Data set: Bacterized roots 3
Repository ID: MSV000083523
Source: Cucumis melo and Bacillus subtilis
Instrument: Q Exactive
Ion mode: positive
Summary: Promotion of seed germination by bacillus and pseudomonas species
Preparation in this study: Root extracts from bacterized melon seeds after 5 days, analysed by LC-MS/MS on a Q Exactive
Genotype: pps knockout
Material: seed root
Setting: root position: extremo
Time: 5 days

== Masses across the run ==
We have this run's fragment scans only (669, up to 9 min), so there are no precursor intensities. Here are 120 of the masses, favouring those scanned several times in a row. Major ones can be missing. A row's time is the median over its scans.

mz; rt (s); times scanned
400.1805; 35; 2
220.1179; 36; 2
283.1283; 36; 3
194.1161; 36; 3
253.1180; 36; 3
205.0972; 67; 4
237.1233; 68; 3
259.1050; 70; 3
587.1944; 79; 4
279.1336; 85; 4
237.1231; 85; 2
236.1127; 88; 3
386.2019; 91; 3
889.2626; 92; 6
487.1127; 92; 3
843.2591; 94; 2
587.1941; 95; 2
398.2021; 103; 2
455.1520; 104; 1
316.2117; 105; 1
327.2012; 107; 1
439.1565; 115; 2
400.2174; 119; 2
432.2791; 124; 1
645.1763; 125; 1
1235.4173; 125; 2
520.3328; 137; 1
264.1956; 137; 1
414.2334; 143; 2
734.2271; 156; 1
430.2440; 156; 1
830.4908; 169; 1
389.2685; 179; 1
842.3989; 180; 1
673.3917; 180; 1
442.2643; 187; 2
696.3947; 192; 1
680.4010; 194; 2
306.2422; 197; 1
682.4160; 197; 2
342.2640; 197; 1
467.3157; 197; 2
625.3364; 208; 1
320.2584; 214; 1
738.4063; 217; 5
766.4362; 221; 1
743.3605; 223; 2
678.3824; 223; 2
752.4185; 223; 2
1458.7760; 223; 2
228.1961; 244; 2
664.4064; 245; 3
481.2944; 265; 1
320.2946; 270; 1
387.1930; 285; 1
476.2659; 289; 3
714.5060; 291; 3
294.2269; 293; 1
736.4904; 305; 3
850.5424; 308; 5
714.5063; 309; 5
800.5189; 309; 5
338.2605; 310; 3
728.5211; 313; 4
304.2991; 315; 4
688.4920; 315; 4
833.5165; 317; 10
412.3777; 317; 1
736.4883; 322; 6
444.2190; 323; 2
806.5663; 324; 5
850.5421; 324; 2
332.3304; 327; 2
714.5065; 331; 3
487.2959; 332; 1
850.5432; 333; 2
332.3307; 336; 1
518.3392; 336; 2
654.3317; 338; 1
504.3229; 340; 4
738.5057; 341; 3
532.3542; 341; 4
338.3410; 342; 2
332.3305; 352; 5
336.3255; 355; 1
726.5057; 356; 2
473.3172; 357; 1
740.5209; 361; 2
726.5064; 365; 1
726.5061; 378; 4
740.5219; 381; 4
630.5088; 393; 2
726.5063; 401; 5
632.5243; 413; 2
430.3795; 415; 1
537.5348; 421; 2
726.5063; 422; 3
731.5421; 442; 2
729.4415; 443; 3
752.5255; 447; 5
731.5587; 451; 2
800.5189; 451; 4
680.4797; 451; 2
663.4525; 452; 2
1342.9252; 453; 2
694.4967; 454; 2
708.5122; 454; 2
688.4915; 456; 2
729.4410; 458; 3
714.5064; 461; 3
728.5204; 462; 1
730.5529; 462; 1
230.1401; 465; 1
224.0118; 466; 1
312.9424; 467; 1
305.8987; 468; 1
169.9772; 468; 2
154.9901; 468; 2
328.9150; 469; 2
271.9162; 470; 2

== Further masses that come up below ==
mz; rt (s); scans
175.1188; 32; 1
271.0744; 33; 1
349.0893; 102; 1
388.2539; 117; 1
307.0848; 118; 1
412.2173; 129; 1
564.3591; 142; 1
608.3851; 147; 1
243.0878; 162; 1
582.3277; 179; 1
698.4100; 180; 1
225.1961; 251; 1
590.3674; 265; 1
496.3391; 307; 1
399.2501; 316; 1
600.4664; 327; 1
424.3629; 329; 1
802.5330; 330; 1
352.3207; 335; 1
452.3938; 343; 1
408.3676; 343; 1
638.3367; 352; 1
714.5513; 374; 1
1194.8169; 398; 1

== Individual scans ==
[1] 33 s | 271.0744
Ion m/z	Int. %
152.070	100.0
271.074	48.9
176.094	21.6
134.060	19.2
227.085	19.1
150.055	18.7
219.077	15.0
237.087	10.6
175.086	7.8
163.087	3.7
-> [M+H]+ of C11H14N2O4S; best candidate, uncertain: Cc1ncc(CO)c(C2NC(C(=O)O)CS2)c1O. Confidence 0.55. Likely class: Carboxylic acids and derivatives.
Ranked candidates for C11H14N2O4S [M+H]+: Cc1ncc(CO)c(C2NC(C(=O)O)CS2)c1O, p=55%; Cc1ncc(CO)c(C=NC(CS)C(=O)O)c1O (in silico), p=7%; not listed, p=38%
Fragment ions: m/z 271.074 C11H15N2O4S+ (precursor); m/z 237.087 C11H13N2O4+ (loss of H2S); m/z 227.085 C10H15N2O2S+ (loss of CO2); m/z 219.077 C11H11N2O3+; m/z 176.094 C10H12N2O+•; m/z 175.086 C10H11N2O+ (loss of CH4O3S); m/z 152.070 C8H10NO2+; m/z 150.055 C8H8NO2+; m/z 134.060 C8H8NO+

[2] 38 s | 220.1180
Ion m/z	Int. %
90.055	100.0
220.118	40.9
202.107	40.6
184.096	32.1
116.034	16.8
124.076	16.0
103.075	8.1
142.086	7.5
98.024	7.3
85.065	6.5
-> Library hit: pantothenic acid; C9H17NO5; [M+H]+; CC(C)(CO)C(O)C(=O)NCCC(=O)O.
Fragment ions: m/z 220.118 C9H18NO5+ (precursor); m/z 202.107 C9H16NO4+ (loss of H2O); m/z 184.096 C9H14NO3+ (loss of 2 H2O); m/z 142.086 C7H12NO2+ (loss of C2H6O3); m/z 124.076 C7H10NO+; m/z 116.034 C4H6NO3+; m/z 103.075 C5H11O2+; m/z 98.024 C4H4NO2+; m/z 90.055 C3H8NO2+; m/z 85.065 C5H9O+

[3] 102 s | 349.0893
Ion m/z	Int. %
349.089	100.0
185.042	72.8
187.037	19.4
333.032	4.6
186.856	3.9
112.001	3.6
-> [M+Na]+ of C15H18O8; a weak lead is Coumaroyl Hexoside, O=C(C=Cc1ccc(O)cc1)OC1OC(CO)C(O)C(O)C1O or something close to it. Confidence 0.61.
Fragment ions: m/z 349.089 C15H18NaO8+ (precursor); m/z 187.037 C9H8NaO3+; m/z 185.042 C6H10NaO5+

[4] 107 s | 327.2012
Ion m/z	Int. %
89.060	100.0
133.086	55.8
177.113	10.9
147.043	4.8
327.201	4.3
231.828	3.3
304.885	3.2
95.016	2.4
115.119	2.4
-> Best structure, with high confidence: heptaethylene glycol, OCCOCCOCCOCCOCCOCCOCCO (C14H30O8, [M+H]+). Confidence 0.96. Likely class: Organooxygen compounds.
Ranked candidates for C14H30O8 [M+H]+: heptaethylene glycol, OCCOCCOCCOCCOCCOCCOCCO, p=96%; not listed, p=4%
Fragment ions: m/z 327.201 C14H31O8+ (precursor); m/z 177.113 C8H17O4+; m/z 147.043 C9H7O2+; m/z 133.086 C6H13O3+; m/z 89.060 C4H9O2+

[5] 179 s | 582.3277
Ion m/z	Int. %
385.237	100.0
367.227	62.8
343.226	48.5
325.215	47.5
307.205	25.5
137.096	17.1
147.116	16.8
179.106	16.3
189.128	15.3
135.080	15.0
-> [M+NH4]+ of C30H44O10; a weak lead is CC(=O)C1C(O)CC2(C)C3CC=C4C(CC(OC5OC(CO)C(O)C(O)C5O)C(=O)C4(C)C)C3(C)C(=O)CC12C or something close to it. Confidence 0.51. Likely class: Steroids and steroid derivatives.
Ranked candidates for C30H44O10 [M+NH4]+: CC(=O)C1C(O)CC2(C)C3CC=C4C(CC(OC5OC(CO)C(O)C(O)C5O)C(=O)C4(C)C)C3(C)C(=O)CC12C, p=39%; not listed, p=61%
Fragment ions: m/z 385.237 C24H33O4+; m/z 343.226 C22H31O3+; m/z 325.215 C22H29O2+; m/z 307.205 C22H27O+; m/z 189.128 C13H17O+; m/z 179.106 C11H15O2+; m/z 147.116 C11H15+; m/z 137.096 C9H13O+; m/z 135.080 C9H11O+

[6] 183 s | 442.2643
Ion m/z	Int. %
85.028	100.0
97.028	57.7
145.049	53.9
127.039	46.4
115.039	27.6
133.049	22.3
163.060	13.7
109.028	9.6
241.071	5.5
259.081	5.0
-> [M+NH4]+, C19H36O10, C(C)CCCCCCOC1OC(COC2OCC(O)C(O)C2O)C(O)C(O)C1O, 2-octoxy-6-[[(2S,3R,4S,5R)-3,4,5-trihydroxyoxan-2-yl]oxymethyl]oxane-3,4,5-triol [level 2] Isomers are not excluded.
Fragment ions: m/z 241.071 C11H13O6+; m/z 163.060 C6H11O5+; m/z 145.049 C6H9O4+; m/z 133.049 C5H9O4+; m/z 127.039 C6H7O3+; m/z 115.039 C5H7O3+; m/z 109.028 C6H5O2+; m/z 97.028 C5H5O2+; m/z 85.028 C4H5O2+

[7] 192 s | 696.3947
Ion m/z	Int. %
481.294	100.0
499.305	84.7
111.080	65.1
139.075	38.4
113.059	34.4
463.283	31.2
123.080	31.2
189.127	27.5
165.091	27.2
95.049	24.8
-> C36H54O12, [M+NH4]+: arvenin III or an isomer (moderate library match). CC(C)(O)C=CC(=O)C(C)(O)C1C(O)CC2(C)C3CC=C4C(CC(OC5OC(CO)C(O)C(O)C5O)C(=O)C4(C)C)C3(C)C(=O)CC12C. Belongs to Steroids and steroid derivatives.
Fragment ions: m/z 499.305 C30H43O6+; m/z 189.127 C13H17O+; m/z 139.075 C8H11O2+; m/z 123.080 C8H11O+; m/z 113.059 C6H9O2+; m/z 111.080 C7H11O+; m/z 95.049 C6H7O+

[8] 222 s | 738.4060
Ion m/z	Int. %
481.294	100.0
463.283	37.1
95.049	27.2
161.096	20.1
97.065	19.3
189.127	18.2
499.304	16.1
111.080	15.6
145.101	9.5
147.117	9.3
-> [M+NH4]+ of Cucurbitacin B 2-O-beta-D-glucoside (C38H56O13); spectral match. CC(=O)OC(C)(C)C=CC(=O)C(C)(O)C1C(O)CC2(C)C3CC=C4C(CC(OC5OC(CO)C(O)C(O)C5O)C(=O)C4(C)C)C3(C)C(=O)CC12C Regioisomers cannot be ruled out by MS2.
Fragment ions: m/z 481.294 C30H41O5+; m/z 189.127 C13H17O+; m/z 161.096 C11H13O+; m/z 147.117 C11H15+; m/z 145.101 C11H13+; m/z 111.080 C7H11O+; m/z 97.065 C6H9O+; m/z 95.049 C6H7O+

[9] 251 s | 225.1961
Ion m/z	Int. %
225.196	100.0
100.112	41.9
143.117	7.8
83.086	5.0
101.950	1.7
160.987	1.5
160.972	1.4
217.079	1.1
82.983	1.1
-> Best structure, with high confidence: Dicyclohexylurea, O=C(NC1CCCCC1)NC1CCCCC1 (C13H24N2O, [M+H]+). Confidence 0.97. Likely class: Organic carbonic acids and derivatives.
Ranked candidates for C13H24N2O [M+H]+: Dicyclohexylurea, O=C(NC1CCCCC1)NC1CCCCC1, p=97%; not listed, p=3%
Fragment ions: m/z 225.196 C13H25N2O+ (precursor); m/z 143.117 C7H15N2O+ (loss of C6H10); m/z 100.112 C6H14N+; m/z 83.086 C6H11+

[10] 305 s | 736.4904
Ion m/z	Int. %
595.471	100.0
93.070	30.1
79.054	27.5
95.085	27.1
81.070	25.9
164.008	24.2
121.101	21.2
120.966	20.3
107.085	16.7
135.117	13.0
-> Level 3: PE 36:6 | C41H70NO8P | [M+H]+. Only the total of carbons and double bonds is known.
Fragment ions: m/z 595.471 C39H63O4+; m/z 135.117 C10H15+; m/z 121.101 C9H13+; m/z 107.085 C8H11+; m/z 95.085 C7H11+; m/z 93.070 C7H9+; m/z 81.070 C6H9+; m/z 79.054 C6H7+

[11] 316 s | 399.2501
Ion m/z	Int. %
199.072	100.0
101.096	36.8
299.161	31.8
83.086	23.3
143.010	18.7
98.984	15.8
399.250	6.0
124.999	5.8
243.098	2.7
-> Tri(butoxyethyl)phosphate, C18H39O7P, [M+H]+, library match (level 2). SMILES CCCCOCCOP(=O)(OCCOCCCC)OCCOCCCC Stereochemistry is not determined. Class: Organic acids and derivatives > Organic phosphoric acids and derivatives.
Fragment ions: m/z 399.250 C18H40O7P+ (precursor); m/z 299.161 C12H28O6P+; m/z 243.098 C8H20O6P+; m/z 199.072 C6H16O5P+; m/z 143.010 C2H8O5P+; m/z 124.999 C2H6O4P+; m/z 101.096 C6H13O+; m/z 98.984 H4O4P+; m/z 83.086 C6H11+

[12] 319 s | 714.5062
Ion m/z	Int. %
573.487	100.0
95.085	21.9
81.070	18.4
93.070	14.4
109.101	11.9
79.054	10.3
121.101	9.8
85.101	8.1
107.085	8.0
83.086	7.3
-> [M+H]+ of PE 34:3, C39H72NO8P (rule-based lipid annotation).
Fragment ions: m/z 573.487 C37H65O4+; m/z 121.101 C9H13+; m/z 109.101 C8H13+; m/z 107.085 C8H11+; m/z 95.085 C7H11+; m/z 93.070 C7H9+; m/z 85.101 C6H13+; m/z 83.086 C6H11+; m/z 81.070 C6H9+; m/z 79.054 C6H7+

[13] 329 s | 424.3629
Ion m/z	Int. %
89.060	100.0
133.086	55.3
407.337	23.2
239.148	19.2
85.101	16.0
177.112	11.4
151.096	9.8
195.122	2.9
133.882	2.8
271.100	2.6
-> Likely Laureth-5, CCCCCCCCCCCCOCCOCCOCCOCCOCCO or a close isomer (C22H46O6, [M+NH4]+). Confidence 0.81. Likely class: Organooxygen compounds.
Fragment ions: m/z 407.337 C22H47O6+ (loss of NH3); m/z 239.148 C10H23O6+; m/z 151.096 C6H15O4+; m/z 85.101 C6H13+

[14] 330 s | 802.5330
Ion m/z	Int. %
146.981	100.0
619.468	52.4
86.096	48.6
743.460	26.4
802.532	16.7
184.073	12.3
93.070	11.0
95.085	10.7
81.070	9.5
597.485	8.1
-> [M+Na]+ of PC 36:5, C44H78NO8P. Confidence 0.93.
Fragment ions: m/z 802.532 C44H78NNaO8P+ (precursor); m/z 743.460 C41H69NaO8P+ (loss of C3H9N); m/z 146.981 C2H5NaO4P+; m/z 95.085 C7H11+; m/z 93.070 C7H9+; m/z 86.096 C5H12N+; m/z 81.070 C6H9+

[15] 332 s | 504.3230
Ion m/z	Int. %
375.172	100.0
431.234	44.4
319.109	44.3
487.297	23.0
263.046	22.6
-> [M+NH4]+ of C29H43O4P; best candidate, uncertain: CC(C)(C)c1cc2c(c(C(C)(C)C)c1)OP(=O)(O)Oc1c(cc(C(C)(C)C)cc1C(C)(C)C)C2. Confidence 0.63.
Ranked candidates for C29H43O4P [M+NH4]+: CC(C)(C)c1cc2c(c(C(C)(C)C)c1)OP(=O)(O)Oc1c(cc(C(C)(C)C)cc1C(C)(C)C)C2, p=63%; not listed, p=37%
Fragment ions: m/z 487.297 C29H44O4P+ (loss of NH3); m/z 431.234 C25H36O4P+ (loss of C4H11N); m/z 375.172 C21H28O4P+; m/z 319.109 C17H20O4P+; m/z 263.046 C13H12O4P+

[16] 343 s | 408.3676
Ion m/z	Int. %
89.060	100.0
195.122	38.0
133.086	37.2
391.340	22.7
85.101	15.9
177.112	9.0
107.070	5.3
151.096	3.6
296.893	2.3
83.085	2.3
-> [M+NH4]+ of C22H46O5; a weak lead is 2-[2-[2-(2-tetradecoxyethoxy)ethoxy]ethoxy]ethanol, CCCCCCCCCCCCCCOCCOCCOCCOCCO or something close to it. Confidence 0.68. Likely class: Organooxygen compounds.
Fragment ions: m/z 391.340 C22H47O5+ (loss of NH3); m/z 195.122 C8H19O5+; m/z 107.070 C4H11O3+; m/z 85.101 C6H13+

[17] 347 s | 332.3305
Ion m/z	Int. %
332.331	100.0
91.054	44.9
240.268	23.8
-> Benzyl-dimethyl-tetradecylammonium, CCCCCCCCCCCCCC[N+](C)(C)Cc1ccccc1 or a close isomer (C23H42N, [M]+). Confidence 0.92. Likely class: Benzene and substituted derivatives.
Fragment ions: m/z 332.331 C23H42N+ (precursor); m/z 240.268 C16H34N+ (loss of C7H8); m/z 91.054 C7H7+

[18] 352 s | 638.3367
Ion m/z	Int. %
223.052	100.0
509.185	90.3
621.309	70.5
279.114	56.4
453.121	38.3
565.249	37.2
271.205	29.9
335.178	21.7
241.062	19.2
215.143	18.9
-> [M+NH4]+ of C33H50O7P2; best candidate, uncertain: CC(C)(C)c1ccc(OP2OCC3(CO2)COP(=O)(Oc2ccc(C(C)(C)C)cc2C(C)(C)C)OC3)c(C(C)(C)C)c1. Confidence 0.54.
Ranked candidates for C33H50O7P2 [M+NH4]+: CC(C)(C)c1ccc(OP2OCC3(CO2)COP(=O)(Oc2ccc(C(C)(C)C)cc2C(C)(C)C)OC3)c(C(C)(C)C)c1, p=54%; not listed, p=46%
Fragment ions: m/z 621.309 C33H51O7P2+ (loss of NH3); m/z 565.249 C29H43O7P2+ (loss of C4H11N); m/z 509.185 C25H35O7P2+; m/z 453.121 C21H27O7P2+; m/z 279.114 C15H20O3P+; m/z 271.205 C19H27O+; m/z 241.062 C11H14O4P+; m/z 223.052 C11H12O3P+; m/z 215.143 C15H19O+

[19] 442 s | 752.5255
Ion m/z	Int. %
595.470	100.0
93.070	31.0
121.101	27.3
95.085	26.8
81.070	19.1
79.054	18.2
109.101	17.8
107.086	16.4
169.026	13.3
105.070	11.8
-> [M+NH4]+ of C42H71O8P; a weak lead is CCC=CCC=CCC=CCC=CCCCCC(=O)OC(COC(=O)CCCCCCCC=CCC=CCCCCCC)COP(=O)(O)OCC or something close to it. Confidence 0.52.
Fragment ions: m/z 169.026 C4H10O5P+; m/z 121.101 C9H13+; m/z 109.101 C8H13+; m/z 107.086 C8H11+; m/z 105.070 C8H9+; m/z 95.085 C7H11+; m/z 93.070 C7H9+; m/z 81.070 C6H9+; m/z 79.054 C6H7+

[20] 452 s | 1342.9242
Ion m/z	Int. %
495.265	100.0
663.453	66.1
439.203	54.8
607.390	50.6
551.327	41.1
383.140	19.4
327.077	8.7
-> [2M+NH4]+ of C42H63O4P; best candidate, uncertain: Tris(2,4-di-tert-butylphenyl)phosphate, CC(C)(C)c1ccc(OP(=O)(Oc2ccc(C(C)(C)C)cc2C(C)(C)C)Oc2ccc(C(C)(C)C)cc2C(C)(C)C)c(C(C)(C)C)c1. This ion alone may not settle the call. Confidence 0.63.
Fragment ions: m/z 495.265 C30H40O4P+; m/z 439.203 C26H32O4P+; m/z 383.140 C22H24O4P+; m/z 327.077 C18H16O4P+

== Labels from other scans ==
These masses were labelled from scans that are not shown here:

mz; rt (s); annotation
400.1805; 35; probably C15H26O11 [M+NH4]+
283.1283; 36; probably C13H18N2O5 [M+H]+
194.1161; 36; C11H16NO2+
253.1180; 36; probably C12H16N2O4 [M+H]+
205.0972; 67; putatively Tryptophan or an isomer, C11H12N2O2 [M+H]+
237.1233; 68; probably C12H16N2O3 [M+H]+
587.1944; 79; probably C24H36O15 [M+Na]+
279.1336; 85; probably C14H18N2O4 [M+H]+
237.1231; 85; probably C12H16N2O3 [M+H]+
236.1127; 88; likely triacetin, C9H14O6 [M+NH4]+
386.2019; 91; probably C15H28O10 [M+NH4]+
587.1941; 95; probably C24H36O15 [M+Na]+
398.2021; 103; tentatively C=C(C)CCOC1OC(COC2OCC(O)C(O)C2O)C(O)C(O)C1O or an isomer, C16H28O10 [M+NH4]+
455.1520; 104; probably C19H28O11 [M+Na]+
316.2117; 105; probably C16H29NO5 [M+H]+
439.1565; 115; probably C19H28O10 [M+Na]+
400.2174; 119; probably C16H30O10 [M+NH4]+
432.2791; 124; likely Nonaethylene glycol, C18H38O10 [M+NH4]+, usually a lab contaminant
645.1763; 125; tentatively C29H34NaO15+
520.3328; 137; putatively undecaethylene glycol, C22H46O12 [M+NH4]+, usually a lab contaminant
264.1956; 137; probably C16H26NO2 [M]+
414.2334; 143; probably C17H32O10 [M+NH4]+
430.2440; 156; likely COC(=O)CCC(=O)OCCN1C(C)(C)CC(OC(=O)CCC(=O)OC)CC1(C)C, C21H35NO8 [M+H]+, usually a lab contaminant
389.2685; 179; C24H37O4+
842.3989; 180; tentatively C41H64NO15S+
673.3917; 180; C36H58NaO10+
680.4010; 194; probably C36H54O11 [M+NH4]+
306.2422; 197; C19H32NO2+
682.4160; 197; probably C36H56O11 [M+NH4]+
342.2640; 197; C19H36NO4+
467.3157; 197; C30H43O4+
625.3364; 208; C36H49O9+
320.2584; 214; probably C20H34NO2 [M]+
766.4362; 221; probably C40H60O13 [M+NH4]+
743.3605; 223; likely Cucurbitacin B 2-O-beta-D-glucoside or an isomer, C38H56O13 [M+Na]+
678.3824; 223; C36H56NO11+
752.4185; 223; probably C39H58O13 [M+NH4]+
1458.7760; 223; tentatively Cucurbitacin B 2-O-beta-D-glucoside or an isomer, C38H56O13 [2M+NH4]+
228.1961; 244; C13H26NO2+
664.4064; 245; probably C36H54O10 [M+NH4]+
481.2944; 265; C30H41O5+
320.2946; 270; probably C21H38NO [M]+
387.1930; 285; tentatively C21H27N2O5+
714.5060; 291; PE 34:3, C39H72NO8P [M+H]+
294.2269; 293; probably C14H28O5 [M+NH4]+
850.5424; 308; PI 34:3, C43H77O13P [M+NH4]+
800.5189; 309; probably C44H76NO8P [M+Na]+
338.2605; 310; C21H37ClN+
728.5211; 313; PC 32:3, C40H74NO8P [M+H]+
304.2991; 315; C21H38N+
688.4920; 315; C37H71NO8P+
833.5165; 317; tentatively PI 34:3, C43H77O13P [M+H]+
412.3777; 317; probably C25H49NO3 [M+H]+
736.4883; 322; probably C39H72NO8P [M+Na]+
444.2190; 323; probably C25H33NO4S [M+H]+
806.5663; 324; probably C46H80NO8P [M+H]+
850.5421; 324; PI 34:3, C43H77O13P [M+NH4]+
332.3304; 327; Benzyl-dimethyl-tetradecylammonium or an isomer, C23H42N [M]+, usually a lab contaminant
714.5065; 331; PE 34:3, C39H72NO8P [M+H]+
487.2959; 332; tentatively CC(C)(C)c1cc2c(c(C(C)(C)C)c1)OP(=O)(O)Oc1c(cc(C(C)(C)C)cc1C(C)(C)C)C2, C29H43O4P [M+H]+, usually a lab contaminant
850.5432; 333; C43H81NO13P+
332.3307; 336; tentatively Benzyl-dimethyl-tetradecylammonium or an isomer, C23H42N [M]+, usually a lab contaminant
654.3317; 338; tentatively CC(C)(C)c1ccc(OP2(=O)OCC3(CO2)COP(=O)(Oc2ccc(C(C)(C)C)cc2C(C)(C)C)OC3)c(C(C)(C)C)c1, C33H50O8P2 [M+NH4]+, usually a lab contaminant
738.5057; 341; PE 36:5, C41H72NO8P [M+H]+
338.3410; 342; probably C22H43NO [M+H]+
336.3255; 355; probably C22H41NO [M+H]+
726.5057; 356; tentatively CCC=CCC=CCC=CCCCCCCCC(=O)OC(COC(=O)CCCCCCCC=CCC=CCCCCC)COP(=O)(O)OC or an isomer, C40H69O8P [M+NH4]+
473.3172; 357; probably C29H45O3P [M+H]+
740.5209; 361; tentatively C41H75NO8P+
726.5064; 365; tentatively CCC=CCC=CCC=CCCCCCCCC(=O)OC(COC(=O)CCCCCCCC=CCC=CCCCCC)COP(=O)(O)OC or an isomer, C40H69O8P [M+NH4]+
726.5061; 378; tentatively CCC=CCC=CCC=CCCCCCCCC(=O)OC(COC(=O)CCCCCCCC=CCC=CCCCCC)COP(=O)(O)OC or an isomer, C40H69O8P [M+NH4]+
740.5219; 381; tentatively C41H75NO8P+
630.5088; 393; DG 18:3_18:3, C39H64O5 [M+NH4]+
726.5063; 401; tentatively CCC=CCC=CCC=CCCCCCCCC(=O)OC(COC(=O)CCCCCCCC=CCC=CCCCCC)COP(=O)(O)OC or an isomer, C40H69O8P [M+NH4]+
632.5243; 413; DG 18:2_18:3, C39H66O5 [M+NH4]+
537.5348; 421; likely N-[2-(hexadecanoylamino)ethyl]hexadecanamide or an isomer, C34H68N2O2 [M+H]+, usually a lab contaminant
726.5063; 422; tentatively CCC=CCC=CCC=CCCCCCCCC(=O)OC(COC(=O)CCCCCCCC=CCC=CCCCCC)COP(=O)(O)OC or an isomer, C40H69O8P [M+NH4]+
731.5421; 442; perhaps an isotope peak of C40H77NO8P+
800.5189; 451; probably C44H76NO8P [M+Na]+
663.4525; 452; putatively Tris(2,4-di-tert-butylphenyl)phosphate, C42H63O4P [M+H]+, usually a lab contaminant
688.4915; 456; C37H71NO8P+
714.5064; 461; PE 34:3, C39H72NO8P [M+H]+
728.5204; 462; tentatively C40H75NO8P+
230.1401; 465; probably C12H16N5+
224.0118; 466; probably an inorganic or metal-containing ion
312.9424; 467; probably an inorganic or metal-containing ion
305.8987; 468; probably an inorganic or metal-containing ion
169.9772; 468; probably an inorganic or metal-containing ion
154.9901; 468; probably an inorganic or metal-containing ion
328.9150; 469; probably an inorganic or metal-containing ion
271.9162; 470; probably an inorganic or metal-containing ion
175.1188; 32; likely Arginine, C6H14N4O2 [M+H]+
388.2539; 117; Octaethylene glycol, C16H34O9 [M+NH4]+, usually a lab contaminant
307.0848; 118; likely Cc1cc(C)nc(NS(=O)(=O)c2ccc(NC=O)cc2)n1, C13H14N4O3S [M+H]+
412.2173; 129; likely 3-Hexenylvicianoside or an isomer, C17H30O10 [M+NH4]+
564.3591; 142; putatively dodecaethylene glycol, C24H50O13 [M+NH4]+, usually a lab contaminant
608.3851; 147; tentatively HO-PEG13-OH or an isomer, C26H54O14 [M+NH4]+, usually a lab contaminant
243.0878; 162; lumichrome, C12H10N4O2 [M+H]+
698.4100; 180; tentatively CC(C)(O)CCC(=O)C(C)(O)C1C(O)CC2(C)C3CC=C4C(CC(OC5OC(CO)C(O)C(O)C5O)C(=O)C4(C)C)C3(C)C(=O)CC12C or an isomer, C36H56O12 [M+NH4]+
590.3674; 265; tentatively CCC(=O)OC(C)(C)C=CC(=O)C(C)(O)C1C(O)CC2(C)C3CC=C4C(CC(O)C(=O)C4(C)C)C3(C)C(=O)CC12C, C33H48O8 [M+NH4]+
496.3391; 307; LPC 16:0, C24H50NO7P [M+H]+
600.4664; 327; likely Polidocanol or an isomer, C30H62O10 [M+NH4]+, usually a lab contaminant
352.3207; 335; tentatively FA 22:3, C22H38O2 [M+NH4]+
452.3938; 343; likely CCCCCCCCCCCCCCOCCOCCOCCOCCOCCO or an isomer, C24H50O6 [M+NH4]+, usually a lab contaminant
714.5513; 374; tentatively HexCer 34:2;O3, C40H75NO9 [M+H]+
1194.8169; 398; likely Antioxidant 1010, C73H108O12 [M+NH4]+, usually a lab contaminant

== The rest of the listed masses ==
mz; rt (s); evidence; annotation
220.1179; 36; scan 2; putatively pantothenic acid, C9H17NO5 [M+H]+
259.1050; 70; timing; probably [M+Na]+ of the molecule that gives 237.1233 (C12H16N2O3)
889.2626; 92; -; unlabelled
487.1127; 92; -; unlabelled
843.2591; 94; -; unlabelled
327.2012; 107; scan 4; heptaethylene glycol, C14H30O8 [M+H]+, usually a lab contaminant
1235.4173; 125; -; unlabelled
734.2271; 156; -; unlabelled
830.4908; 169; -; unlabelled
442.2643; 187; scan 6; putatively 2-octoxy-6-[[(2S,3R,4S,5R)-3,4,5-trihydroxyoxan-2-yl]oxymethyl]oxane-3,4,5-triol or an isomer, C19H36O10 [M+NH4]+
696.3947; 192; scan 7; tentatively arvenin III or an isomer, C36H54O12 [M+NH4]+
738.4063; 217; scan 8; putatively Cucurbitacin B 2-O-beta-D-glucoside or an isomer, C38H56O13 [M+NH4]+
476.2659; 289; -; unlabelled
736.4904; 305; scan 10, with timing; PE 36:6, C41H70NO8P [M+H]+, though it may just be [M+Na]+ of the molecule that gives 714.5063 (PE 34:3)
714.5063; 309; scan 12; PE 34:3, C39H72NO8P [M+H]+
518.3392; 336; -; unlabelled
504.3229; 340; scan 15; tentatively CC(C)(C)c1cc2c(c(C(C)(C)C)c1)OP(=O)(O)Oc1c(cc(C(C)(C)C)cc1C(C)(C)C)C2, C29H43O4P [M+NH4]+, usually a lab contaminant
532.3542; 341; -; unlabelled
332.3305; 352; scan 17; Benzyl-dimethyl-tetradecylammonium or an isomer, C23H42N [M]+, usually a lab contaminant
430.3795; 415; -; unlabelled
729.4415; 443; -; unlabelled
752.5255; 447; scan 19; tentatively CCC=CCC=CCC=CCC=CCCCCC(=O)OC(COC(=O)CCCCCCCC=CCC=CCCCCCC)COP(=O)(O)OCC or an isomer, C42H71O8P [M+NH4]+
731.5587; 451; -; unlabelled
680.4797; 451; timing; probably [M+NH4]+ of the molecule that gives 663.4525 (putatively Tris(2,4-di-tert-butylphenyl)phosphate), usually a lab contaminant
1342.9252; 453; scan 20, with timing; probably [2M+NH4]+ of the molecule that gives 663.4525 (putatively Tris(2,4-di-tert-butylphenyl)phosphate), usually a lab contaminant
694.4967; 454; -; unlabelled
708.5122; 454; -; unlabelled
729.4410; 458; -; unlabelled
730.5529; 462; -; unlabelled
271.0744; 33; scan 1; tentatively Cc1ncc(CO)c(C2NC(C(=O)O)CS2)c1O, C11H14N2O4S [M+H]+
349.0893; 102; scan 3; tentatively Coumaroyl Hexoside or an isomer, C15H18O8 [M+Na]+
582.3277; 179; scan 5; tentatively CC(=O)C1C(O)CC2(C)C3CC=C4C(CC(OC5OC(CO)C(O)C(O)C5O)C(=O)C4(C)C)C3(C)C(=O)CC12C or an isomer, C30H44O10 [M+NH4]+
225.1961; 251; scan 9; Dicyclohexylurea, C13H24N2O [M+H]+, usually a lab contaminant
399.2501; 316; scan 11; putatively Tri(butoxyethyl)phosphate, C18H39O7P [M+H]+, usually a lab contaminant
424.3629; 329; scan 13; likely Laureth-5 or an isomer, C22H46O6 [M+NH4]+, usually a lab contaminant
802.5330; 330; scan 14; PC 36:5, C44H78NO8P [M+Na]+
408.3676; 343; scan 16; tentatively 2-[2-[2-(2-tetradecoxyethoxy)ethoxy]ethoxy]ethanol or an isomer, C22H46O5 [M+NH4]+, usually a lab contaminant
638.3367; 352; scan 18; tentatively CC(C)(C)c1ccc(OP2OCC3(CO2)COP(=O)(Oc2ccc(C(C)(C)C)cc2C(C)(C)C)OC3)c(C(C)(C)C)c1, C33H50O7P2 [M+NH4]+, usually a lab contaminant

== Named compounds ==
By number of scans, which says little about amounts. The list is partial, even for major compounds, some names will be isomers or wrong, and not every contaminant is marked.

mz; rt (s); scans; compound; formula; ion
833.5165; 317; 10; tentatively PI 34:3; C43H77O13P; [M+H]+
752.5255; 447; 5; tentatively CCC=CCC=CCC=CCC=CCCCCC(=O)OC(COC(=O)CCCCCCCC=CCC=CCCCCCC)COP(=O)(O)OCC or an isomer; C42H71O8P; [M+NH4]+
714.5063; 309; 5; PE 34:3; C39H72NO8P; [M+H]+
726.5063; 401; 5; tentatively CCC=CCC=CCC=CCCCCCCCC(=O)OC(COC(=O)CCCCCCCC=CCC=CCCCCC)COP(=O)(O)OC or an isomer; C40H69O8P; [M+NH4]+
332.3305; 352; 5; Benzyl-dimethyl-tetradecylammonium or an isomer, usually a lab contaminant; C23H42N; [M]+
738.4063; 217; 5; putatively Cucurbitacin B 2-O-beta-D-glucoside or an isomer; C38H56O13; [M+NH4]+
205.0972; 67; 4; putatively Tryptophan or an isomer; C11H12N2O2; [M+H]+
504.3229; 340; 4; tentatively CC(C)(C)c1cc2c(c(C(C)(C)C)c1)OP(=O)(O)Oc1c(cc(C(C)(C)C)cc1C(C)(C)C)C2, usually a lab contaminant; C29H43O4P; [M+NH4]+
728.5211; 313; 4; PC 32:3; C40H74NO8P; [M+H]+
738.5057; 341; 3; PE 36:5; C41H72NO8P; [M+H]+
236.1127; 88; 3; likely triacetin; C9H14O6; [M+NH4]+
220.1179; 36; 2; putatively pantothenic acid; C9H17NO5; [M+H]+
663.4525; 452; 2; putatively Tris(2,4-di-tert-butylphenyl)phosphate, usually a lab contaminant; C42H63O4P; [M+H]+
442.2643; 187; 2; putatively 2-octoxy-6-[[(2S,3R,4S,5R)-3,4,5-trihydroxyoxan-2-yl]oxymethyl]oxane-3,4,5-triol or an isomer; C19H36O10; [M+NH4]+
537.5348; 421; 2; likely N-[2-(hexadecanoylamino)ethyl]hexadecanamide or an isomer, usually a lab contaminant; C34H68N2O2; [M+H]+
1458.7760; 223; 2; tentatively Cucurbitacin B 2-O-beta-D-glucoside or an isomer; C38H56O13; [2M+NH4]+
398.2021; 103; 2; tentatively C=C(C)CCOC1OC(COC2OCC(O)C(O)C2O)C(O)C(O)C1O or an isomer; C16H28O10; [M+NH4]+
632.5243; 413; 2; DG 18:2_18:3; C39H66O5; [M+NH4]+
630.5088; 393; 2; DG 18:3_18:3; C39H64O5; [M+NH4]+
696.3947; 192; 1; tentatively arvenin III or an isomer; C36H54O12; [M+NH4]+
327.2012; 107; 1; heptaethylene glycol, usually a lab contaminant; C14H30O8; [M+H]+
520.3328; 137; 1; putatively undecaethylene glycol, usually a lab contaminant; C22H46O12; [M+NH4]+
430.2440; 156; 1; likely COC(=O)CCC(=O)OCCN1C(C)(C)CC(OC(=O)CCC(=O)OC)CC1(C)C, usually a lab contaminant; C21H35NO8; [M+H]+
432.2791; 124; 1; likely Nonaethylene glycol, usually a lab contaminant; C18H38O10; [M+NH4]+
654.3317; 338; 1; tentatively CC(C)(C)c1ccc(OP2(=O)OCC3(CO2)COP(=O)(Oc2ccc(C(C)(C)C)cc2C(C)(C)C)OC3)c(C(C)(C)C)c1, usually a lab contaminant; C33H50O8P2; [M+NH4]+
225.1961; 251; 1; Dicyclohexylurea, usually a lab contaminant; C13H24N2O; [M+H]+
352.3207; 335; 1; tentatively FA 22:3; C22H38O2; [M+NH4]+
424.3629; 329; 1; likely Laureth-5 or an isomer, usually a lab contaminant; C22H46O6; [M+NH4]+
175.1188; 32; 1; likely Arginine; C6H14N4O2; [M+H]+
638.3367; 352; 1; tentatively CC(C)(C)c1ccc(OP2OCC3(CO2)COP(=O)(Oc2ccc(C(C)(C)C)cc2C(C)(C)C)OC3)c(C(C)(C)C)c1, usually a lab contaminant; C33H50O7P2; [M+NH4]+
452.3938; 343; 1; likely CCCCCCCCCCCCCCOCCOCCOCCOCCOCCO or an isomer, usually a lab contaminant; C24H50O6; [M+NH4]+
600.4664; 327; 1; likely Polidocanol or an isomer, usually a lab contaminant; C30H62O10; [M+NH4]+
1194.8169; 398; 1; likely Antioxidant 1010, usually a lab contaminant; C73H108O12; [M+NH4]+
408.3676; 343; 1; tentatively 2-[2-[2-(2-tetradecoxyethoxy)ethoxy]ethoxy]ethanol or an isomer, usually a lab contaminant; C22H46O5; [M+NH4]+
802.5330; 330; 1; PC 36:5; C44H78NO8P; [M+Na]+
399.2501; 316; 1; putatively Tri(butoxyethyl)phosphate, usually a lab contaminant; C18H39O7P; [M+H]+
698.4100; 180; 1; tentatively CC(C)(O)CCC(=O)C(C)(O)C1C(O)CC2(C)C3CC=C4C(CC(OC5OC(CO)C(O)C(O)C5O)C(=O)C4(C)C)C3(C)C(=O)CC12C or an isomer; C36H56O12; [M+NH4]+
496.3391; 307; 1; LPC 16:0; C24H50NO7P; [M+H]+
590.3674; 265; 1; tentatively CCC(=O)OC(C)(C)C=CC(=O)C(C)(O)C1C(O)CC2(C)C3CC=C4C(CC(O)C(=O)C4(C)C)C3(C)C(=O)CC12C; C33H48O8; [M+NH4]+
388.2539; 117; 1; Octaethylene glycol, usually a lab contaminant; C16H34O9; [M+NH4]+
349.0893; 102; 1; tentatively Coumaroyl Hexoside or an isomer; C15H18O8; [M+Na]+
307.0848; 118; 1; likely Cc1cc(C)nc(NS(=O)(=O)c2ccc(NC=O)cc2)n1; C13H14N4O3S; [M+H]+
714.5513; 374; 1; tentatively HexCer 34:2;O3; C40H75NO9; [M+H]+
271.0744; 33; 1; tentatively Cc1ncc(CO)c(C2NC(C(=O)O)CS2)c1O; C11H14N2O4S; [M+H]+
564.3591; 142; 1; putatively dodecaethylene glycol, usually a lab contaminant; C24H50O13; [M+NH4]+
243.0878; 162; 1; lumichrome; C12H10N4O2; [M+H]+
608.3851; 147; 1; tentatively HO-PEG13-OH or an isomer, usually a lab contaminant; C26H54O14; [M+NH4]+
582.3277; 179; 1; tentatively CC(=O)C1C(O)CC2(C)C3CC=C4C(CC(OC5OC(CO)C(O)C(O)C5O)C(=O)C4(C)C)C3(C)C(=O)CC12C or an isomer; C30H44O10; [M+NH4]+
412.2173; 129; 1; likely 3-Hexenylvicianoside or an isomer; C17H30O10; [M+NH4]+